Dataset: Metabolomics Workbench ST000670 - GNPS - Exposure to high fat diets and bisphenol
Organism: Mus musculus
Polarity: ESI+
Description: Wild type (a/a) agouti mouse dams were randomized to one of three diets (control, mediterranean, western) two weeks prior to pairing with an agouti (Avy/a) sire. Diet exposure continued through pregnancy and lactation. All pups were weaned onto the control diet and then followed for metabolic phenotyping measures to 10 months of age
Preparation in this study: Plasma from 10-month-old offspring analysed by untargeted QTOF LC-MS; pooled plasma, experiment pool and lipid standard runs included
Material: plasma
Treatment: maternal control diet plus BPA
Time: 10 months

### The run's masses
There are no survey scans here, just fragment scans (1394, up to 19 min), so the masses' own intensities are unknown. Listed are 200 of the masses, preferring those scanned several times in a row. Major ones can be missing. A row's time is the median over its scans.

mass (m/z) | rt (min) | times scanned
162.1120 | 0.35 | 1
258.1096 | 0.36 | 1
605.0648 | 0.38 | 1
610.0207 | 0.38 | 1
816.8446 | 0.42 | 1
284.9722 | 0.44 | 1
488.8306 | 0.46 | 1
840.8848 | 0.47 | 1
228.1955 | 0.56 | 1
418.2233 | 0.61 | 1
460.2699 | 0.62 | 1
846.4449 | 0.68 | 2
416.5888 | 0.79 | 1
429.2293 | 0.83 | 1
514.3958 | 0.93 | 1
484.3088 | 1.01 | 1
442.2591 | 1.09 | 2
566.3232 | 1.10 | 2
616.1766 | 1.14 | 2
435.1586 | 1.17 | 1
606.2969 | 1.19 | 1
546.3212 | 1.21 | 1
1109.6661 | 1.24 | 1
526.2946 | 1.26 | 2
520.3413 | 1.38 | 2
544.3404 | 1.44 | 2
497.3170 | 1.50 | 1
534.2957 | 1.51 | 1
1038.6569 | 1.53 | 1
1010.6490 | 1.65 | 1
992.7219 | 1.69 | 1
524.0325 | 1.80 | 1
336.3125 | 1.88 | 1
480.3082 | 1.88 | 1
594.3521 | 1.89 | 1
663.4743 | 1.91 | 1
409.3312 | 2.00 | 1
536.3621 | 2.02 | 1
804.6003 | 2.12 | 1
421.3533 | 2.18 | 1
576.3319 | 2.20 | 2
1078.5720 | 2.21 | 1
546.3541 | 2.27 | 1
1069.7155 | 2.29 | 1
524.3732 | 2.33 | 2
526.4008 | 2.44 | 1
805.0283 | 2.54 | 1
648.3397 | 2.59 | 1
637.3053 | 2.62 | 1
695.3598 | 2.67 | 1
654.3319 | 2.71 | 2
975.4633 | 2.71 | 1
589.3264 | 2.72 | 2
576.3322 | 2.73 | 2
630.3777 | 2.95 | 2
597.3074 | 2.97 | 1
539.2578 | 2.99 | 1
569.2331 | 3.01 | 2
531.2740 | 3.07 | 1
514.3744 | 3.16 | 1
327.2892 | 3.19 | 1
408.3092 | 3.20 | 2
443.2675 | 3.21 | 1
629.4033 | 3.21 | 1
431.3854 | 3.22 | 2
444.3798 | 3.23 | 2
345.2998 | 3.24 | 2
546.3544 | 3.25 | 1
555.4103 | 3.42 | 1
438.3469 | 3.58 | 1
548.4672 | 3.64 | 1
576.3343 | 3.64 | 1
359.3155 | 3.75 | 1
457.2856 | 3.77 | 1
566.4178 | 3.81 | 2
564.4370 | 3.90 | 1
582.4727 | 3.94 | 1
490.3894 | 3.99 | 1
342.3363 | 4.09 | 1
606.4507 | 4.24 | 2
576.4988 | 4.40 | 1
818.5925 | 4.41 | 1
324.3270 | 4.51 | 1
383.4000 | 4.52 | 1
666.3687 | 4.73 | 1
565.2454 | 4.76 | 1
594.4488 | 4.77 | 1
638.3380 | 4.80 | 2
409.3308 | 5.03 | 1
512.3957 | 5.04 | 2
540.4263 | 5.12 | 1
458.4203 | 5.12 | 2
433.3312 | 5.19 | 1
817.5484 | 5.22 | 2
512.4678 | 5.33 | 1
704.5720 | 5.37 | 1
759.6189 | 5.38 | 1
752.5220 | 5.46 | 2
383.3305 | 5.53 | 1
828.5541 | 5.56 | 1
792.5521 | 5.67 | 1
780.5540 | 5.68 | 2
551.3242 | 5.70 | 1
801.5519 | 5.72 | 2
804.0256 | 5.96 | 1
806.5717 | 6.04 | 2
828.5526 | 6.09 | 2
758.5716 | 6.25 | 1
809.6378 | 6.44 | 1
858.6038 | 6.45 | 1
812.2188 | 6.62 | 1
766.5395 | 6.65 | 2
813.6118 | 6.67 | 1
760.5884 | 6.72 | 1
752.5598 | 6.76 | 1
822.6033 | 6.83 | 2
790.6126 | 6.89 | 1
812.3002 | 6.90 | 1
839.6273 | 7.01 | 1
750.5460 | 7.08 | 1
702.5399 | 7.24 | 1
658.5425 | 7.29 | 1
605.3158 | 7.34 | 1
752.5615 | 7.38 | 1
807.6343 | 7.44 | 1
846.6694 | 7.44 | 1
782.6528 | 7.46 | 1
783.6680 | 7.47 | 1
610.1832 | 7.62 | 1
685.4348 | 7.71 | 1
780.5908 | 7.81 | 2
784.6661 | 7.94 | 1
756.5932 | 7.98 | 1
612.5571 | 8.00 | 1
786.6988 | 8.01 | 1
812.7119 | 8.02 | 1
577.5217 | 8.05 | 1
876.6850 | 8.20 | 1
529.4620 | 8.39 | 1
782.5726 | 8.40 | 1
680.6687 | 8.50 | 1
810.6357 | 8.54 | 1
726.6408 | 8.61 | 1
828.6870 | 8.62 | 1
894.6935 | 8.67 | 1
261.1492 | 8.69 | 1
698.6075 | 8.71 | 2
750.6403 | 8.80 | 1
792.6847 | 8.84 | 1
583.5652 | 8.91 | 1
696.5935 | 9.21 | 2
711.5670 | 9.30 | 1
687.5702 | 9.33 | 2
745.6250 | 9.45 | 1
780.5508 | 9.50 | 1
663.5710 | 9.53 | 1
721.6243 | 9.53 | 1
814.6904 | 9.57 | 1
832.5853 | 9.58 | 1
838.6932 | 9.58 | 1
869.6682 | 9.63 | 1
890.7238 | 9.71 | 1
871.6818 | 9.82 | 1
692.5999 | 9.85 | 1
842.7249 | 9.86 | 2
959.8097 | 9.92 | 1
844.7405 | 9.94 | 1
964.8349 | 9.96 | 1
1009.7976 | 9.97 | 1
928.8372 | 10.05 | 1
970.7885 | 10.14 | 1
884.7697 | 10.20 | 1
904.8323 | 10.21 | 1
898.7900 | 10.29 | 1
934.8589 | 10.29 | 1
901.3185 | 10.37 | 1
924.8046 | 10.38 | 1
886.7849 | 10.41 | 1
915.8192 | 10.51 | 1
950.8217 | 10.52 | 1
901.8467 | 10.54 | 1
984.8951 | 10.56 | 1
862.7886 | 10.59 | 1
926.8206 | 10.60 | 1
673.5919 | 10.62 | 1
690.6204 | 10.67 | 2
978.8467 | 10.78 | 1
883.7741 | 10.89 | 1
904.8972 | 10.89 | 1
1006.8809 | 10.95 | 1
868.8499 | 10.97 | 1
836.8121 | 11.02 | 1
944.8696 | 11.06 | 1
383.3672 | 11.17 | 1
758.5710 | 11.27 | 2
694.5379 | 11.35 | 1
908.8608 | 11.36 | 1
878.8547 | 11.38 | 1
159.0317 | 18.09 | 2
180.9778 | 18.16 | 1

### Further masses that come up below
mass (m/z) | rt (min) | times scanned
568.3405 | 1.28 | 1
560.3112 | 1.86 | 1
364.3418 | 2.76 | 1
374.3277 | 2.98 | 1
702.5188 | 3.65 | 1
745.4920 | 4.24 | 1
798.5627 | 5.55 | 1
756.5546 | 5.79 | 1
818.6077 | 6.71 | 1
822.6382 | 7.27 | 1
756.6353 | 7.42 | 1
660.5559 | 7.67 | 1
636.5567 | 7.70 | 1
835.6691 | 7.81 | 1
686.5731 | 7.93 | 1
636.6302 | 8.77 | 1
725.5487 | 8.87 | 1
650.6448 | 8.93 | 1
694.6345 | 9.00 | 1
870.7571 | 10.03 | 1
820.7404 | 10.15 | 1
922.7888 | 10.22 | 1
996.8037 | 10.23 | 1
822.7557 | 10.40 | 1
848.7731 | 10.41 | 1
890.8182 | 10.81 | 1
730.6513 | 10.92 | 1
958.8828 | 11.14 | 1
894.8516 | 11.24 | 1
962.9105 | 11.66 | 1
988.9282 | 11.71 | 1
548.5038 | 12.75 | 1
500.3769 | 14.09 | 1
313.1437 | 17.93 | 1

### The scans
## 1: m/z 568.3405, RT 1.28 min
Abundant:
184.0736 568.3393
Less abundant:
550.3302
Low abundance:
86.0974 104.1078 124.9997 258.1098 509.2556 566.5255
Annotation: Fragments: 550.3302 C30H49NO6P+, 184.0736 C5H15NO4P+, 124.9997 C2H6O4P+, 104.1078 C5H14NO+. Fragments are those of a lysophosphatidylcholine. Mass fits LPC 22:6, C30H50NO7P, as [M+H]+.

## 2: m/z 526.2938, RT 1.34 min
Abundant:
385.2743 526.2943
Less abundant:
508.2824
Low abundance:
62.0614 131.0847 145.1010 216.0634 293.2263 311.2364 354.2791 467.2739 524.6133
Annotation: LPE 22:6, C27H44NO7P, [M+H]+; lysophosphatidylethanolamine by its class-specific fragments.

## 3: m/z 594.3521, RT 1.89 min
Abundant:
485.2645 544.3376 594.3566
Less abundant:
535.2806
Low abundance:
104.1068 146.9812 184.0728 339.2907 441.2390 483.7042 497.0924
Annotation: A weak lead: LPC 22:4, C30H54NO7P, [M+Na]+. This ion alone may not settle the call.

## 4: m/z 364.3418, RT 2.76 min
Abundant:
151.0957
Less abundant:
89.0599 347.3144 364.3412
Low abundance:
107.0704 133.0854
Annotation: [M+NH4]+ of C20H42O4; probably 2-[2-(2-tetradecoxyethoxy)ethoxy]ethanol, CCCCCCCCCCCCCCOCCOCCOCCO or a near isomer. Class: Organooxygen compounds.

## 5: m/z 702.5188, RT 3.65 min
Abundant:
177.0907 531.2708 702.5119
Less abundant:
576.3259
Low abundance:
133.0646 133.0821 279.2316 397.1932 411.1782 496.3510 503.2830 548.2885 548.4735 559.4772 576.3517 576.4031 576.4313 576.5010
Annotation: [M+H]+ of C39H67N5O6; probably Soblidotin, CCC(C)C(C(CC(=O)N1CCCC1C(OC)C(C)C(=O)NCCc1ccccc1)OC)N(C)C(=O)C(NC(=O)C(C(C)C)N(C)C)C(C)C or a near isomer. A better scan would help confirm this.
Chance of each structure for C39H67N5O6 [M+H]+: Soblidotin, CCC(C)C(C(CC(=O)N1CCCC1C(OC)C(C)C(=O)NCCc1ccccc1)OC)N(C)C(=O)C(NC(=O)C(C(C)C)N(C)C)C(C)C, p=11% | something else, p=89%

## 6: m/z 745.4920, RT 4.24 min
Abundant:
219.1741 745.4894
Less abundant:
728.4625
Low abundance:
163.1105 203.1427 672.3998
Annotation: Fragments: 728.4625 C44H62N3O6+, 219.1741 C15H23O+. Tentatively CC(C)(C)c1cc(Cn2c(=O)n(Cc3cc(C(C)(C)C)c(O)c(C(C)(C)C)c3)c(=O)n(Cc3cc(C(C)(C)C)c(O)c(C(C)(C)C)c3)c2=O)ccc1O (C44H61N3O6, [M+NH4]+).
Chance of each structure for C44H61N3O6 [M+NH4]+: CC(C)(C)c1cc(Cn2c(=O)n(Cc3cc(C(C)(C)C)c(O)c(C(C)(C)C)c3)c(=O)n(Cc3cc(C(C)(C)C)c(O)c(C(C)(C)C)c3)c2=O)ccc1O, p=67% | something else, p=33%

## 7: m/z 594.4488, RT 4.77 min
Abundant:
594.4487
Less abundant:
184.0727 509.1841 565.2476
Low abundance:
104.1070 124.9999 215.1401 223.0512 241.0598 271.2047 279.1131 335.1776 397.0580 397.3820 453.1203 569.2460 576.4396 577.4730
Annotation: Assigned ions: 576.4396 C31H63NO6P+, 223.0512 C11H12O3P+, 184.0727 C5H15NO4P+. lysophosphatidylcholine; LPC 23:0; C31H64NO7P; [M+H]+.

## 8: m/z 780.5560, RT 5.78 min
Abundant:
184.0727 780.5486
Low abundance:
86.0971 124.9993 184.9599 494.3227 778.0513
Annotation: Peaks explained: 184.0727 C5H15NO4P+, 124.9993 C2H6O4P+. Level 3: PC 36:5 | C44H78NO8P | [M+H]+.

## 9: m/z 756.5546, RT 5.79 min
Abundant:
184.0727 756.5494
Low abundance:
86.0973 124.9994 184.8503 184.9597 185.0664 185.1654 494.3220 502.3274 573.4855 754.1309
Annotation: Assigned ions: 184.0727 C5H15NO4P+, 124.9994 C2H6O4P+. Level 3: PC 34:3 | C42H78NO8P | [M+H]+. Sum composition; the individual chains are not resolved.

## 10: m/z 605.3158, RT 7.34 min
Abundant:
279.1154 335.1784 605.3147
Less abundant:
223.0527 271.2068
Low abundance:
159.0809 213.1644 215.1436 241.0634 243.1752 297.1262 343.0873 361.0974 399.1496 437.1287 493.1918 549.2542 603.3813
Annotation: Assigned product ions: 335.1784 C19H28O3P+, 271.2068 C19H27O+, 243.1752 C17H23O+, 215.1436 C15H19O+. Tentative: Bis (2,4-di-tert-butylphenyl) pentaerythritol diphosphite (C33H50O6P2, [M+H]+), CC(C)(C)c1ccc(OP2OCC3(CO2)COP(Oc2ccc(C(C)(C)C)cc2C(C)(C)C)OC3)c(C(C)(C)C)c1, or a close isomer.

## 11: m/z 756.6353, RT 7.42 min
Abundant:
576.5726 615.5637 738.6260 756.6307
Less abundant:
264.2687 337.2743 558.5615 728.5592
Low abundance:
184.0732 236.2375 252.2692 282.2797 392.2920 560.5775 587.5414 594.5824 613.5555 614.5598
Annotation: Fragments: 738.6260 C44H84NO7+, 576.5726 C38H74NO2+, 558.5615 C38H72NO+, 264.2687 C18H34N+. [M+H]+ of HexCer 38:1;O2, C44H85NO8.

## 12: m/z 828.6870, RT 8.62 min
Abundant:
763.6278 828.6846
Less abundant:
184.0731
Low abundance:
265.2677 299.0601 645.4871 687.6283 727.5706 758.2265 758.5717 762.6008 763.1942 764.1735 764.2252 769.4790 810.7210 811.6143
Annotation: Peaks explained: 687.6283 C45H83O4+, 645.4871 C36H70O7P+, 184.0731 C5H15NO4P+. Lipid: PC O-40:2 (C48H94NO7P, [M+H]+).

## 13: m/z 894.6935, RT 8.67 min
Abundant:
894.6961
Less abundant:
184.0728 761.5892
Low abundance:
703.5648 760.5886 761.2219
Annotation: Peaks explained: 760.5886 C42H83NO8P+, 184.0728 C5H15NO4P+. Fragments are those of a phosphatidylcholine. Mass fits PC 44:4, C52H96NO8P, as [M+H]+.

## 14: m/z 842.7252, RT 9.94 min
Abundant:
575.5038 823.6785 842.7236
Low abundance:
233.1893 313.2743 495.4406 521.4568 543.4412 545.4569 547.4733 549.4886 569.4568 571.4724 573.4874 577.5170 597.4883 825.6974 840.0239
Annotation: Fragments: 825.6974 C53H93O6+, 575.5038 C37H67O4+, 571.4724 C37H63O4+, 569.4568 C37H61O4+, 545.4569 C35H61O4+, 521.4568 C33H61O4+. Level 3: TG 50:5 | C53H92O6 | [M+NH4]+.

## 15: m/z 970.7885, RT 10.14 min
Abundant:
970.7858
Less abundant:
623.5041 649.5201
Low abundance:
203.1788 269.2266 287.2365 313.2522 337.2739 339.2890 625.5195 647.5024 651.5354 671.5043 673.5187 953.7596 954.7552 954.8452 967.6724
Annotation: Fragments: 649.5201 C43H69O4+, 625.5195 C41H69O4+, 623.5041 C41H67O4+. Level 3: TG 60:11 | C63H100O6 | [M+NH4]+.

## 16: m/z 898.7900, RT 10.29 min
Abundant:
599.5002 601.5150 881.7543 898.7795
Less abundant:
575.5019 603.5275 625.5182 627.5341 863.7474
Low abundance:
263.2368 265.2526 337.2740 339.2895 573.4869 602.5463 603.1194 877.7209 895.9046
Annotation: Assigned product ions: 881.7543 C57H101O6+, 863.7474 C57H99O5+, 625.5182 C41H69O4+, 601.5150 C39H69O4+, 599.5002 C39H67O4+, 575.5019 C37H67O4+. Level 3: TG 54:5 | C57H100O6 | [M+NH4]+.

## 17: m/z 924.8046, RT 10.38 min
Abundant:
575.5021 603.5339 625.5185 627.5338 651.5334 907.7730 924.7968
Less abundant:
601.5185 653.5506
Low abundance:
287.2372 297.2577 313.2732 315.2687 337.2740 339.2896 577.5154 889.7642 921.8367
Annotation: Assigned ions: 907.7730 C59H103O6+, 651.5334 C43H71O4+, 627.5338 C41H71O4+, 575.5021 C37H67O4+. Lipid: TG 56:6 (C59H102O6, [M+NH4]+). Only the total of carbons and double bonds is known.

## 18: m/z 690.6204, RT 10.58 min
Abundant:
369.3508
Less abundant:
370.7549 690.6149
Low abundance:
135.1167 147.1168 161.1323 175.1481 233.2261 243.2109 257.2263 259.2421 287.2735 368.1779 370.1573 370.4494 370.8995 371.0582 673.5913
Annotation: Peaks explained: 369.3508 C27H45+, 161.1323 C12H17+. CE 20:4, C47H76O2, [M+NH4]+; cholesteryl ester by its class-specific fragments.

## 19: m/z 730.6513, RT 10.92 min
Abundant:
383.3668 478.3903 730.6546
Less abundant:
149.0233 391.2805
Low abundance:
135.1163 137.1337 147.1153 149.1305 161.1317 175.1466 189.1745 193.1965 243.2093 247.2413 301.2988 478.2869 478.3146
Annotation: Assigned ions: 383.3668 C28H47+, 243.2093 C18H27+, 135.1163 C10H15+. [M+NH4]+ of C50H80O2; probably SE 28:1/22:5, CCC=CCC=CCC=CCC=CCC=CCCCCCC(=O)OC1CCC2(C)C(=CCC3C2CCC2(C)C(C(C)CCC(C)C(C)C)CCC32)C1 or a near isomer.

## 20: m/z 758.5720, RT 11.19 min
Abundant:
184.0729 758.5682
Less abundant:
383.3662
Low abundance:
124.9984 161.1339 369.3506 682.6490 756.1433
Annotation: Fragment formulas: 383.3662 C28H47+, 184.0729 C5H15NO4P+. phosphatidylcholine; PC 34:2; C42H80NO8P; [M+H]+. Sum composition; the individual chains are not resolved.

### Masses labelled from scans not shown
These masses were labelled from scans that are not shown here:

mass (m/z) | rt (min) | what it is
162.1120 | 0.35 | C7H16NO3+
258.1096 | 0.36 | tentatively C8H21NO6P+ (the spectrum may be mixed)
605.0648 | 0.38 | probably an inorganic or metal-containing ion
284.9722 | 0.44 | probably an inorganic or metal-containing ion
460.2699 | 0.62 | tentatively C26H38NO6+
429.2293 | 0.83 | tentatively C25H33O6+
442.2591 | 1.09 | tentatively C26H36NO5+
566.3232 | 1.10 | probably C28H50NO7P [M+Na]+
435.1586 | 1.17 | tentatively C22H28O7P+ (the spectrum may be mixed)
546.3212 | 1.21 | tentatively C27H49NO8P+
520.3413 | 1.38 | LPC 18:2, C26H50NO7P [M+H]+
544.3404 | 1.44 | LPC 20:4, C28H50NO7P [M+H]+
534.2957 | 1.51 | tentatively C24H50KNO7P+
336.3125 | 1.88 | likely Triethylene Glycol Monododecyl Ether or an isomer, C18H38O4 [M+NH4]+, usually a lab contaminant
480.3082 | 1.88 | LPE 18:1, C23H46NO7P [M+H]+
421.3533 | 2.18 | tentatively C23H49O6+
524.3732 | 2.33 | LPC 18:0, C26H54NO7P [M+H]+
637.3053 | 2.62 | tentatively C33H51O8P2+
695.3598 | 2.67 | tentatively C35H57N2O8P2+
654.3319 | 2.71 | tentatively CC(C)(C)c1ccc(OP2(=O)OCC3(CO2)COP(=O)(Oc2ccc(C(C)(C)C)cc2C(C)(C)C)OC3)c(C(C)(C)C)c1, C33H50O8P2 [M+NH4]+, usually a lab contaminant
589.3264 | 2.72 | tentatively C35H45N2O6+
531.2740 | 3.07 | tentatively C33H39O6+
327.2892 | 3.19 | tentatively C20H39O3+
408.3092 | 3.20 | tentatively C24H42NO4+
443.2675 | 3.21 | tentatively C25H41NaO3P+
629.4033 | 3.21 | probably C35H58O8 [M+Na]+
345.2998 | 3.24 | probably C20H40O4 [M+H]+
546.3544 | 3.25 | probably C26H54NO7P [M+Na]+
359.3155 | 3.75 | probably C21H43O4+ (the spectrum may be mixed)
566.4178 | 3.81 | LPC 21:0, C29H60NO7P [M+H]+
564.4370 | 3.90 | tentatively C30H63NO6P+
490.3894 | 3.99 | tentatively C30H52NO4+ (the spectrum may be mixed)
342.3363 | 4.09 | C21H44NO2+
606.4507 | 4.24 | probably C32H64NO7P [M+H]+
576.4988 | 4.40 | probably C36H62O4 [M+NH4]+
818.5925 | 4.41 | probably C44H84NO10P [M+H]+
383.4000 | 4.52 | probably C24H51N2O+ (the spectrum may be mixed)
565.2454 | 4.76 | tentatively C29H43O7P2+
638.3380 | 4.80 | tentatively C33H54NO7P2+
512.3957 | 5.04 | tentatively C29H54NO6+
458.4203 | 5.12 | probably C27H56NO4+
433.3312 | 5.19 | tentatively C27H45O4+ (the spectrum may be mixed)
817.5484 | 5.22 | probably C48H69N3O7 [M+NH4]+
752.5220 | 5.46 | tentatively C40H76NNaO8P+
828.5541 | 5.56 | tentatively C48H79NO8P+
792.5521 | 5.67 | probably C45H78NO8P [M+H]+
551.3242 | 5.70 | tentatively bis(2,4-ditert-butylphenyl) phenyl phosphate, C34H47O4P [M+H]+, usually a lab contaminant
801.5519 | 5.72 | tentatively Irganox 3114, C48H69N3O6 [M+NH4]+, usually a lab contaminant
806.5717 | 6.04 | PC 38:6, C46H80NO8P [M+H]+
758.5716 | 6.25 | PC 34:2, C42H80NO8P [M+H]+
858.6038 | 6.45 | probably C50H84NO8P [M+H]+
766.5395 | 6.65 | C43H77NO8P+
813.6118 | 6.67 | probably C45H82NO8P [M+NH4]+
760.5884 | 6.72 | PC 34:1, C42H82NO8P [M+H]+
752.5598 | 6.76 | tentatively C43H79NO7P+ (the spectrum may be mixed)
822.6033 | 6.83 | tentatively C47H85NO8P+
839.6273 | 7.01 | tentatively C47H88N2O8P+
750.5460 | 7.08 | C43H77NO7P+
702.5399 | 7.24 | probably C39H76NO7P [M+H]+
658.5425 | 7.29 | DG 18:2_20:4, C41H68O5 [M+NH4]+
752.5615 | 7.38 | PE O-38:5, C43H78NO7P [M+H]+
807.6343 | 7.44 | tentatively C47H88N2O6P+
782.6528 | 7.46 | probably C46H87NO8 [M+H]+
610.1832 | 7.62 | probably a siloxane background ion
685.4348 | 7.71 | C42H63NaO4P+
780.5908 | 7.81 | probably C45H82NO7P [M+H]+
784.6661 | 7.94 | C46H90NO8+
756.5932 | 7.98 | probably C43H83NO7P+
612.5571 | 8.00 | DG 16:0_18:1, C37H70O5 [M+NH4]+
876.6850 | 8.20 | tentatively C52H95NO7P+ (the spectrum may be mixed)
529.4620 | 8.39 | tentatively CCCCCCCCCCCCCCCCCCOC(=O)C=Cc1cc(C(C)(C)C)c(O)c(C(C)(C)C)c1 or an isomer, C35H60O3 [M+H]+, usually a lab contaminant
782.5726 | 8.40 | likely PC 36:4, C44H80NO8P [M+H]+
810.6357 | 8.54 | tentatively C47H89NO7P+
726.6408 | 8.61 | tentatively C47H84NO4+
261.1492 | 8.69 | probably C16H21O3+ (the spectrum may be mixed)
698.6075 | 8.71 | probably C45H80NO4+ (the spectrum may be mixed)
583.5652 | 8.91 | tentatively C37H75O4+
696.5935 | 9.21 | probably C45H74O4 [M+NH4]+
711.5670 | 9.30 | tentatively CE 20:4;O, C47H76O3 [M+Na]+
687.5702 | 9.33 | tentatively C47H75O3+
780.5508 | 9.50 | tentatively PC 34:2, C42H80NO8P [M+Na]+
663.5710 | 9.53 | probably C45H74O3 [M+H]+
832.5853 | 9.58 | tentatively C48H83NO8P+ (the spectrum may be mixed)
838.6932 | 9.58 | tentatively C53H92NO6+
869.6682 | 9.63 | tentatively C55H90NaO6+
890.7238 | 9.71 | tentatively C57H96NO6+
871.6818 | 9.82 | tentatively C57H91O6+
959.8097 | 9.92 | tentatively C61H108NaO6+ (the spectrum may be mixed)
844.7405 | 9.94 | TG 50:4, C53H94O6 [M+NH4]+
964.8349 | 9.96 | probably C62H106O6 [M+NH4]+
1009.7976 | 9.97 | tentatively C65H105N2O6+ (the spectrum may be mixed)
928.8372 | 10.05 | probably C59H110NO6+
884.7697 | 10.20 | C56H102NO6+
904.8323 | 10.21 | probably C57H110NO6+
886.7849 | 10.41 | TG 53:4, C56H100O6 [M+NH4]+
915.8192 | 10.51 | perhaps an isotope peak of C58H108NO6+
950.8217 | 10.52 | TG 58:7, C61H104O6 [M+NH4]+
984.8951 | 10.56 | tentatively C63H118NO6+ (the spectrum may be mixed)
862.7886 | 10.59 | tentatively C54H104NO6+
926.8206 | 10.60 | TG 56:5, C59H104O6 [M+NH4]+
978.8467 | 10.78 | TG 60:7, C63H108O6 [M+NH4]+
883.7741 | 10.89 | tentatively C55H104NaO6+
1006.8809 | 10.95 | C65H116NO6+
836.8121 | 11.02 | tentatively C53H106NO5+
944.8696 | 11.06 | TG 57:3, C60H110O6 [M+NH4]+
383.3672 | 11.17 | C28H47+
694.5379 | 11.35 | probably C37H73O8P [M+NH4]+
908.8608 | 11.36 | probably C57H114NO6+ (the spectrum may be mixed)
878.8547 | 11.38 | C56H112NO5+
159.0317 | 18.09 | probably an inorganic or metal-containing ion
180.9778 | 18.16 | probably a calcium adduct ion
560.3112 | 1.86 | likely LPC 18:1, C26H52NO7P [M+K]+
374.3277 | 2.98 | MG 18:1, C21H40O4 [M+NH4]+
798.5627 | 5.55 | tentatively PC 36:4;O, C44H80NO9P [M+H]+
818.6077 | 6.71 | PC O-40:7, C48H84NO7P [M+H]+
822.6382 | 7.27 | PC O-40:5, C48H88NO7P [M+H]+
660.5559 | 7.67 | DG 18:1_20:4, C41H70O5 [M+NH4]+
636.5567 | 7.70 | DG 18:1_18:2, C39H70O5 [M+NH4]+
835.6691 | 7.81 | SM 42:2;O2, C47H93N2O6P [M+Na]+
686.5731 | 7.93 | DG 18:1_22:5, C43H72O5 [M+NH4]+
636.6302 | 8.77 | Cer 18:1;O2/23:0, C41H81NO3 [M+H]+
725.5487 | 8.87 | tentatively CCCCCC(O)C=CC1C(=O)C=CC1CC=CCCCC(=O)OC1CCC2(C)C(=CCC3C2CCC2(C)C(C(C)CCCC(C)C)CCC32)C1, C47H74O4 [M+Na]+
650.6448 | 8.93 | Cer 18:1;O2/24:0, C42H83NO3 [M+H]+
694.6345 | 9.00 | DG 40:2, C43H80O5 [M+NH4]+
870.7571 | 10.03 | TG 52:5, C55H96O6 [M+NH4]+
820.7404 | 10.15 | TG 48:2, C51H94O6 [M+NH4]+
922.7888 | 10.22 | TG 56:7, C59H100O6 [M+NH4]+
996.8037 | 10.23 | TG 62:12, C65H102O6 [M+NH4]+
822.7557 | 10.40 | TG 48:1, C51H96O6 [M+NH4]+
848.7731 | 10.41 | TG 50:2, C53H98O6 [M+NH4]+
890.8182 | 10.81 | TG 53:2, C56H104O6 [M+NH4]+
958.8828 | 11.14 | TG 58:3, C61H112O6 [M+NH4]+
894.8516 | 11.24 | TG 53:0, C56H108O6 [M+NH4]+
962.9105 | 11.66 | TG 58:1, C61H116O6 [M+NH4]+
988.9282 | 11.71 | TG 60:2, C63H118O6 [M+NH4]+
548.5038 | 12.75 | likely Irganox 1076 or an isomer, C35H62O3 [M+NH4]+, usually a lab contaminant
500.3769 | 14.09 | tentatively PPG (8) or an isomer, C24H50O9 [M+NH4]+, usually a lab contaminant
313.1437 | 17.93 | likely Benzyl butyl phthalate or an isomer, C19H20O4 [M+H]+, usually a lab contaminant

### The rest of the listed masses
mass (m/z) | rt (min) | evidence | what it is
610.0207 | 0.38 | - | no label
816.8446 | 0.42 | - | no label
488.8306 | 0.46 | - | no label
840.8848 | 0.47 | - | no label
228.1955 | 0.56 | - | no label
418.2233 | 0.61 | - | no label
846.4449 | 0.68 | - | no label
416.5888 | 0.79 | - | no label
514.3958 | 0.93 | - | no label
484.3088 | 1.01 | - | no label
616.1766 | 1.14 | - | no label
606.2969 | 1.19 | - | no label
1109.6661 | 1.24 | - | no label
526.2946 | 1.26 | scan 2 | LPE 22:6, C27H44NO7P [M+H]+
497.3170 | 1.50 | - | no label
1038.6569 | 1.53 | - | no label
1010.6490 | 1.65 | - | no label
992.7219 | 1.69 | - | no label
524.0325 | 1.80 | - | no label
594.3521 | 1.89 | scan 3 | tentatively LPC 22:4, C30H54NO7P [M+Na]+
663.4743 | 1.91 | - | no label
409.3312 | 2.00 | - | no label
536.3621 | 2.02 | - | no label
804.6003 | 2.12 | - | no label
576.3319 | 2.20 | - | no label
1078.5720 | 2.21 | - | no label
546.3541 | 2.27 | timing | probably [M+Na]+ of the molecule that gives 524.3732 (LPC 18:0)
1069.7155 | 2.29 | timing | probably [2M+Na]+ of the molecule that gives 524.3732 (LPC 18:0)
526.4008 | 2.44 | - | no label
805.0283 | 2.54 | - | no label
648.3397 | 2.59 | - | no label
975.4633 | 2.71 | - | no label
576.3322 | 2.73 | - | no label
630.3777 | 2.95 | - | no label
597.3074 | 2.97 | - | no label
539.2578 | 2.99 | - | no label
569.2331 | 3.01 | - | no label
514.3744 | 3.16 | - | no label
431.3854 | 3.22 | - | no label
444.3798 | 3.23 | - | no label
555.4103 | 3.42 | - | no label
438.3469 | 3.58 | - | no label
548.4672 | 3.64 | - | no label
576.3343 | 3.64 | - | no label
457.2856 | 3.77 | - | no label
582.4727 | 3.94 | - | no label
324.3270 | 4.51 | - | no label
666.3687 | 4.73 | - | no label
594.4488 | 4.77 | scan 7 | LPC 23:0, C31H64NO7P [M+H]+
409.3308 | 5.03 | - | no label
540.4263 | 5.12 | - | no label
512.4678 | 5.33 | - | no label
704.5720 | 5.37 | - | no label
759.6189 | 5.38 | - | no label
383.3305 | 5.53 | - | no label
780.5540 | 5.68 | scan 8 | PC 36:5, C44H78NO8P [M+H]+
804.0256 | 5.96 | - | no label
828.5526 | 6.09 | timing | probably [M+Na]+ of the molecule that gives 806.5717 (PC 38:6)
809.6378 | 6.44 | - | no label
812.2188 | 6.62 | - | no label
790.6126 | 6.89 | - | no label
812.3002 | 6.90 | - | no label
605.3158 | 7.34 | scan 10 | tentatively Bis (2,4-di-tert-butylphenyl) pentaerythritol diphosphite or an isomer, C33H50O6P2 [M+H]+, usually a lab contaminant
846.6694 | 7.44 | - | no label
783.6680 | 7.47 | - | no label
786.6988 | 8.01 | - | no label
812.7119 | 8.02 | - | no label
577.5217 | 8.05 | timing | probably [M+H-H2O]+ of the molecule that gives 612.5571 (DG 16:0_18:1)
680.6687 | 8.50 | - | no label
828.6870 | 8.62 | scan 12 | PC O-40:2, C48H94NO7P [M+H]+
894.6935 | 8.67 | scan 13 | PC 44:4, C52H96NO8P [M+H]+
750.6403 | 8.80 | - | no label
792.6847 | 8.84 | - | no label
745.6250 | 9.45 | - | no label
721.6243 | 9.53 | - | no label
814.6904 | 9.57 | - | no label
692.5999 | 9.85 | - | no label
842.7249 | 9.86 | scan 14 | TG 50:5, C53H92O6 [M+NH4]+
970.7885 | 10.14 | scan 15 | TG 60:11, C63H100O6 [M+NH4]+
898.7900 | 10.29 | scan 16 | TG 54:5, C57H100O6 [M+NH4]+
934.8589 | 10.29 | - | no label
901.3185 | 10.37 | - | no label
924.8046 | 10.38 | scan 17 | TG 56:6, C59H102O6 [M+NH4]+
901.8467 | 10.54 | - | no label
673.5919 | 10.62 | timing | probably [M+H]+ of the molecule that gives 690.6204 (CE 20:4)
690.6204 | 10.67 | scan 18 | CE 20:4, C47H76O2 [M+NH4]+
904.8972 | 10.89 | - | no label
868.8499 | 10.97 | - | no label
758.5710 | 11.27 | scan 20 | PC 34:2, C42H80NO8P [M+H]+
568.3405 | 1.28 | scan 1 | LPC 22:6, C30H50NO7P [M+H]+
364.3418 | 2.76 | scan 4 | likely 2-[2-(2-tetradecoxyethoxy)ethoxy]ethanol or an isomer, C20H42O4 [M+NH4]+, usually a lab contaminant
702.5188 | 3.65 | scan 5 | likely Soblidotin or an isomer, C39H67N5O6 [M+H]+
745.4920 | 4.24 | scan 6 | tentatively CC(C)(C)c1cc(Cn2c(=O)n(Cc3cc(C(C)(C)C)c(O)c(C(C)(C)C)c3)c(=O)n(Cc3cc(C(C)(C)C)c(O)c(C(C)(C)C)c3)c2=O)ccc1O, C44H61N3O6 [M+NH4]+, usually a lab contaminant
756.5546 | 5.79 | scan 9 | PC 34:3, C42H78NO8P [M+H]+
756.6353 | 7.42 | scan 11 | HexCer 38:1;O2, C44H85NO8 [M+H]+
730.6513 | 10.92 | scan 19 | likely SE 28:1/22:5 or an isomer, C50H80O2 [M+NH4]+

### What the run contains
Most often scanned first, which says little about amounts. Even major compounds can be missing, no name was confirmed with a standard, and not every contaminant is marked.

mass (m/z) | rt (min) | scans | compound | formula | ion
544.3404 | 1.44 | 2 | LPC 20:4 | C28H50NO7P | [M+H]+
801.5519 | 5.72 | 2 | tentatively Irganox 3114, usually a lab contaminant | C48H69N3O6 | [M+NH4]+
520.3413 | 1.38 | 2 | LPC 18:2 | C26H50NO7P | [M+H]+
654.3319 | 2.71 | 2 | tentatively CC(C)(C)c1ccc(OP2(=O)OCC3(CO2)COP(=O)(Oc2ccc(C(C)(C)C)cc2C(C)(C)C)OC3)c(C(C)(C)C)c1, usually a lab contaminant | C33H50O8P2 | [M+NH4]+
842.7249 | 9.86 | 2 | TG 50:5 | C53H92O6 | [M+NH4]+
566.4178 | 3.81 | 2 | LPC 21:0 | C29H60NO7P | [M+H]+
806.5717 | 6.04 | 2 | PC 38:6 | C46H80NO8P | [M+H]+
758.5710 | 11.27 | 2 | PC 34:2 | C42H80NO8P | [M+H]+
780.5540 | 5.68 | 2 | PC 36:5 | C44H78NO8P | [M+H]+
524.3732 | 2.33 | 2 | LPC 18:0 | C26H54NO7P | [M+H]+
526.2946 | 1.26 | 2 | LPE 22:6 | C27H44NO7P | [M+H]+
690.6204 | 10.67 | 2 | CE 20:4 | C47H76O2 | [M+NH4]+
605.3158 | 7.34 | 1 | tentatively Bis (2,4-di-tert-butylphenyl) pentaerythritol diphosphite or an isomer, usually a lab contaminant | C33H50O6P2 | [M+H]+
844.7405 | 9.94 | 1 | TG 50:4 | C53H94O6 | [M+NH4]+
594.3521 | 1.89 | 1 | tentatively LPC 22:4 | C30H54NO7P | [M+Na]+
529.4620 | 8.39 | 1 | tentatively CCCCCCCCCCCCCCCCCCOC(=O)C=Cc1cc(C(C)(C)C)c(O)c(C(C)(C)C)c1 or an isomer, usually a lab contaminant | C35H60O3 | [M+H]+
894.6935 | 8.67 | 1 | PC 44:4 | C52H96NO8P | [M+H]+
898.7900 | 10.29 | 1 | TG 54:5 | C57H100O6 | [M+NH4]+
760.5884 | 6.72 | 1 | PC 34:1 | C42H82NO8P | [M+H]+
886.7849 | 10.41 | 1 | TG 53:4 | C56H100O6 | [M+NH4]+
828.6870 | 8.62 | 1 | PC O-40:2 | C48H94NO7P | [M+H]+
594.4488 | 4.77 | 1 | LPC 23:0 | C31H64NO7P | [M+H]+
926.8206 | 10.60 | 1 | TG 56:5 | C59H104O6 | [M+NH4]+
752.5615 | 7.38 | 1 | PE O-38:5 | C43H78NO7P | [M+H]+
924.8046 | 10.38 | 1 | TG 56:6 | C59H102O6 | [M+NH4]+
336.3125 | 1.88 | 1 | likely Triethylene Glycol Monododecyl Ether or an isomer, usually a lab contaminant | C18H38O4 | [M+NH4]+
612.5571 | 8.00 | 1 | DG 16:0_18:1 | C37H70O5 | [M+NH4]+
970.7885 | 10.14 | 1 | TG 60:11 | C63H100O6 | [M+NH4]+
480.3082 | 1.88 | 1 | LPE 18:1 | C23H46NO7P | [M+H]+
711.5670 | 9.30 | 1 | tentatively CE 20:4;O | C47H76O3 | [M+Na]+
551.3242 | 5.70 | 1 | tentatively bis(2,4-ditert-butylphenyl) phenyl phosphate, usually a lab contaminant | C34H47O4P | [M+H]+
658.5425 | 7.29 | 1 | DG 18:2_20:4 | C41H68O5 | [M+NH4]+
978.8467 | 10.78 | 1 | TG 60:7 | C63H108O6 | [M+NH4]+
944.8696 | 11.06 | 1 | TG 57:3 | C60H110O6 | [M+NH4]+
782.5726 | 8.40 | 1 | likely PC 36:4 | C44H80NO8P | [M+H]+
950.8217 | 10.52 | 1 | TG 58:7 | C61H104O6 | [M+NH4]+
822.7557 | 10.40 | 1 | TG 48:1 | C51H96O6 | [M+NH4]+
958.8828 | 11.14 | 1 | TG 58:3 | C61H112O6 | [M+NH4]+
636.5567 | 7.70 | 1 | DG 18:1_18:2 | C39H70O5 | [M+NH4]+
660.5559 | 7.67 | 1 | DG 18:1_20:4 | C41H70O5 | [M+NH4]+
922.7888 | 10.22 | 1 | TG 56:7 | C59H100O6 | [M+NH4]+
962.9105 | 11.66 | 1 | TG 58:1 | C61H116O6 | [M+NH4]+
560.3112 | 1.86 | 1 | likely LPC 18:1 | C26H52NO7P | [M+K]+
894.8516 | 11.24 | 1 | TG 53:0 | C56H108O6 | [M+NH4]+
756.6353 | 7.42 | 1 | HexCer 38:1;O2 | C44H85NO8 | [M+H]+
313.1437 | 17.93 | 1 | likely Benzyl butyl phthalate or an isomer, usually a lab contaminant | C19H20O4 | [M+H]+
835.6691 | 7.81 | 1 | SM 42:2;O2 | C47H93N2O6P | [M+Na]+
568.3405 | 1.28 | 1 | LPC 22:6 | C30H50NO7P | [M+H]+
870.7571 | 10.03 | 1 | TG 52:5 | C55H96O6 | [M+NH4]+
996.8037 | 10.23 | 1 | TG 62:12 | C65H102O6 | [M+NH4]+
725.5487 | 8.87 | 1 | tentatively CCCCCC(O)C=CC1C(=O)C=CC1CC=CCCCC(=O)OC1CCC2(C)C(=CCC3C2CCC2(C)C(C(C)CCCC(C)C)CCC32)C1 | C47H74O4 | [M+Na]+
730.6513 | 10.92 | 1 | likely SE 28:1/22:5 or an isomer | C50H80O2 | [M+NH4]+
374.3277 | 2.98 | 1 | MG 18:1 | C21H40O4 | [M+NH4]+
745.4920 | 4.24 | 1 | tentatively CC(C)(C)c1cc(Cn2c(=O)n(Cc3cc(C(C)(C)C)c(O)c(C(C)(C)C)c3)c(=O)n(Cc3cc(C(C)(C)C)c(O)c(C(C)(C)C)c3)c2=O)ccc1O, usually a lab contaminant | C44H61N3O6 | [M+NH4]+
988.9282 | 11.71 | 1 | TG 60:2 | C63H118O6 | [M+NH4]+
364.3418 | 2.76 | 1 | likely 2-[2-(2-tetradecoxyethoxy)ethoxy]ethanol or an isomer, usually a lab contaminant | C20H42O4 | [M+NH4]+
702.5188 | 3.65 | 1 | likely Soblidotin or an isomer | C39H67N5O6 | [M+H]+
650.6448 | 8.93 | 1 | Cer 18:1;O2/24:0 | C42H83NO3 | [M+H]+
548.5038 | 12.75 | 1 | likely Irganox 1076 or an isomer, usually a lab contaminant | C35H62O3 | [M+NH4]+
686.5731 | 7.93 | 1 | DG 18:1_22:5 | C43H72O5 | [M+NH4]+
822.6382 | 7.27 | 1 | PC O-40:5 | C48H88NO7P | [M+H]+
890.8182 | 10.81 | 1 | TG 53:2 | C56H104O6 | [M+NH4]+
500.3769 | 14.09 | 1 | tentatively PPG (8) or an isomer, usually a lab contaminant | C24H50O9 | [M+NH4]+
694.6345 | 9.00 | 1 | DG 40:2 | C43H80O5 | [M+NH4]+
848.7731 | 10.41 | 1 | TG 50:2 | C53H98O6 | [M+NH4]+
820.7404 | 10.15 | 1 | TG 48:2 | C51H94O6 | [M+NH4]+
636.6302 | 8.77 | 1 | Cer 18:1;O2/23:0 | C41H81NO3 | [M+H]+
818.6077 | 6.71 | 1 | PC O-40:7 | C48H84NO7P | [M+H]+
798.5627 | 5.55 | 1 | tentatively PC 36:4;O | C44H80NO9P | [M+H]+
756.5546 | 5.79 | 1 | PC 34:3 | C42H78NO8P | [M+H]+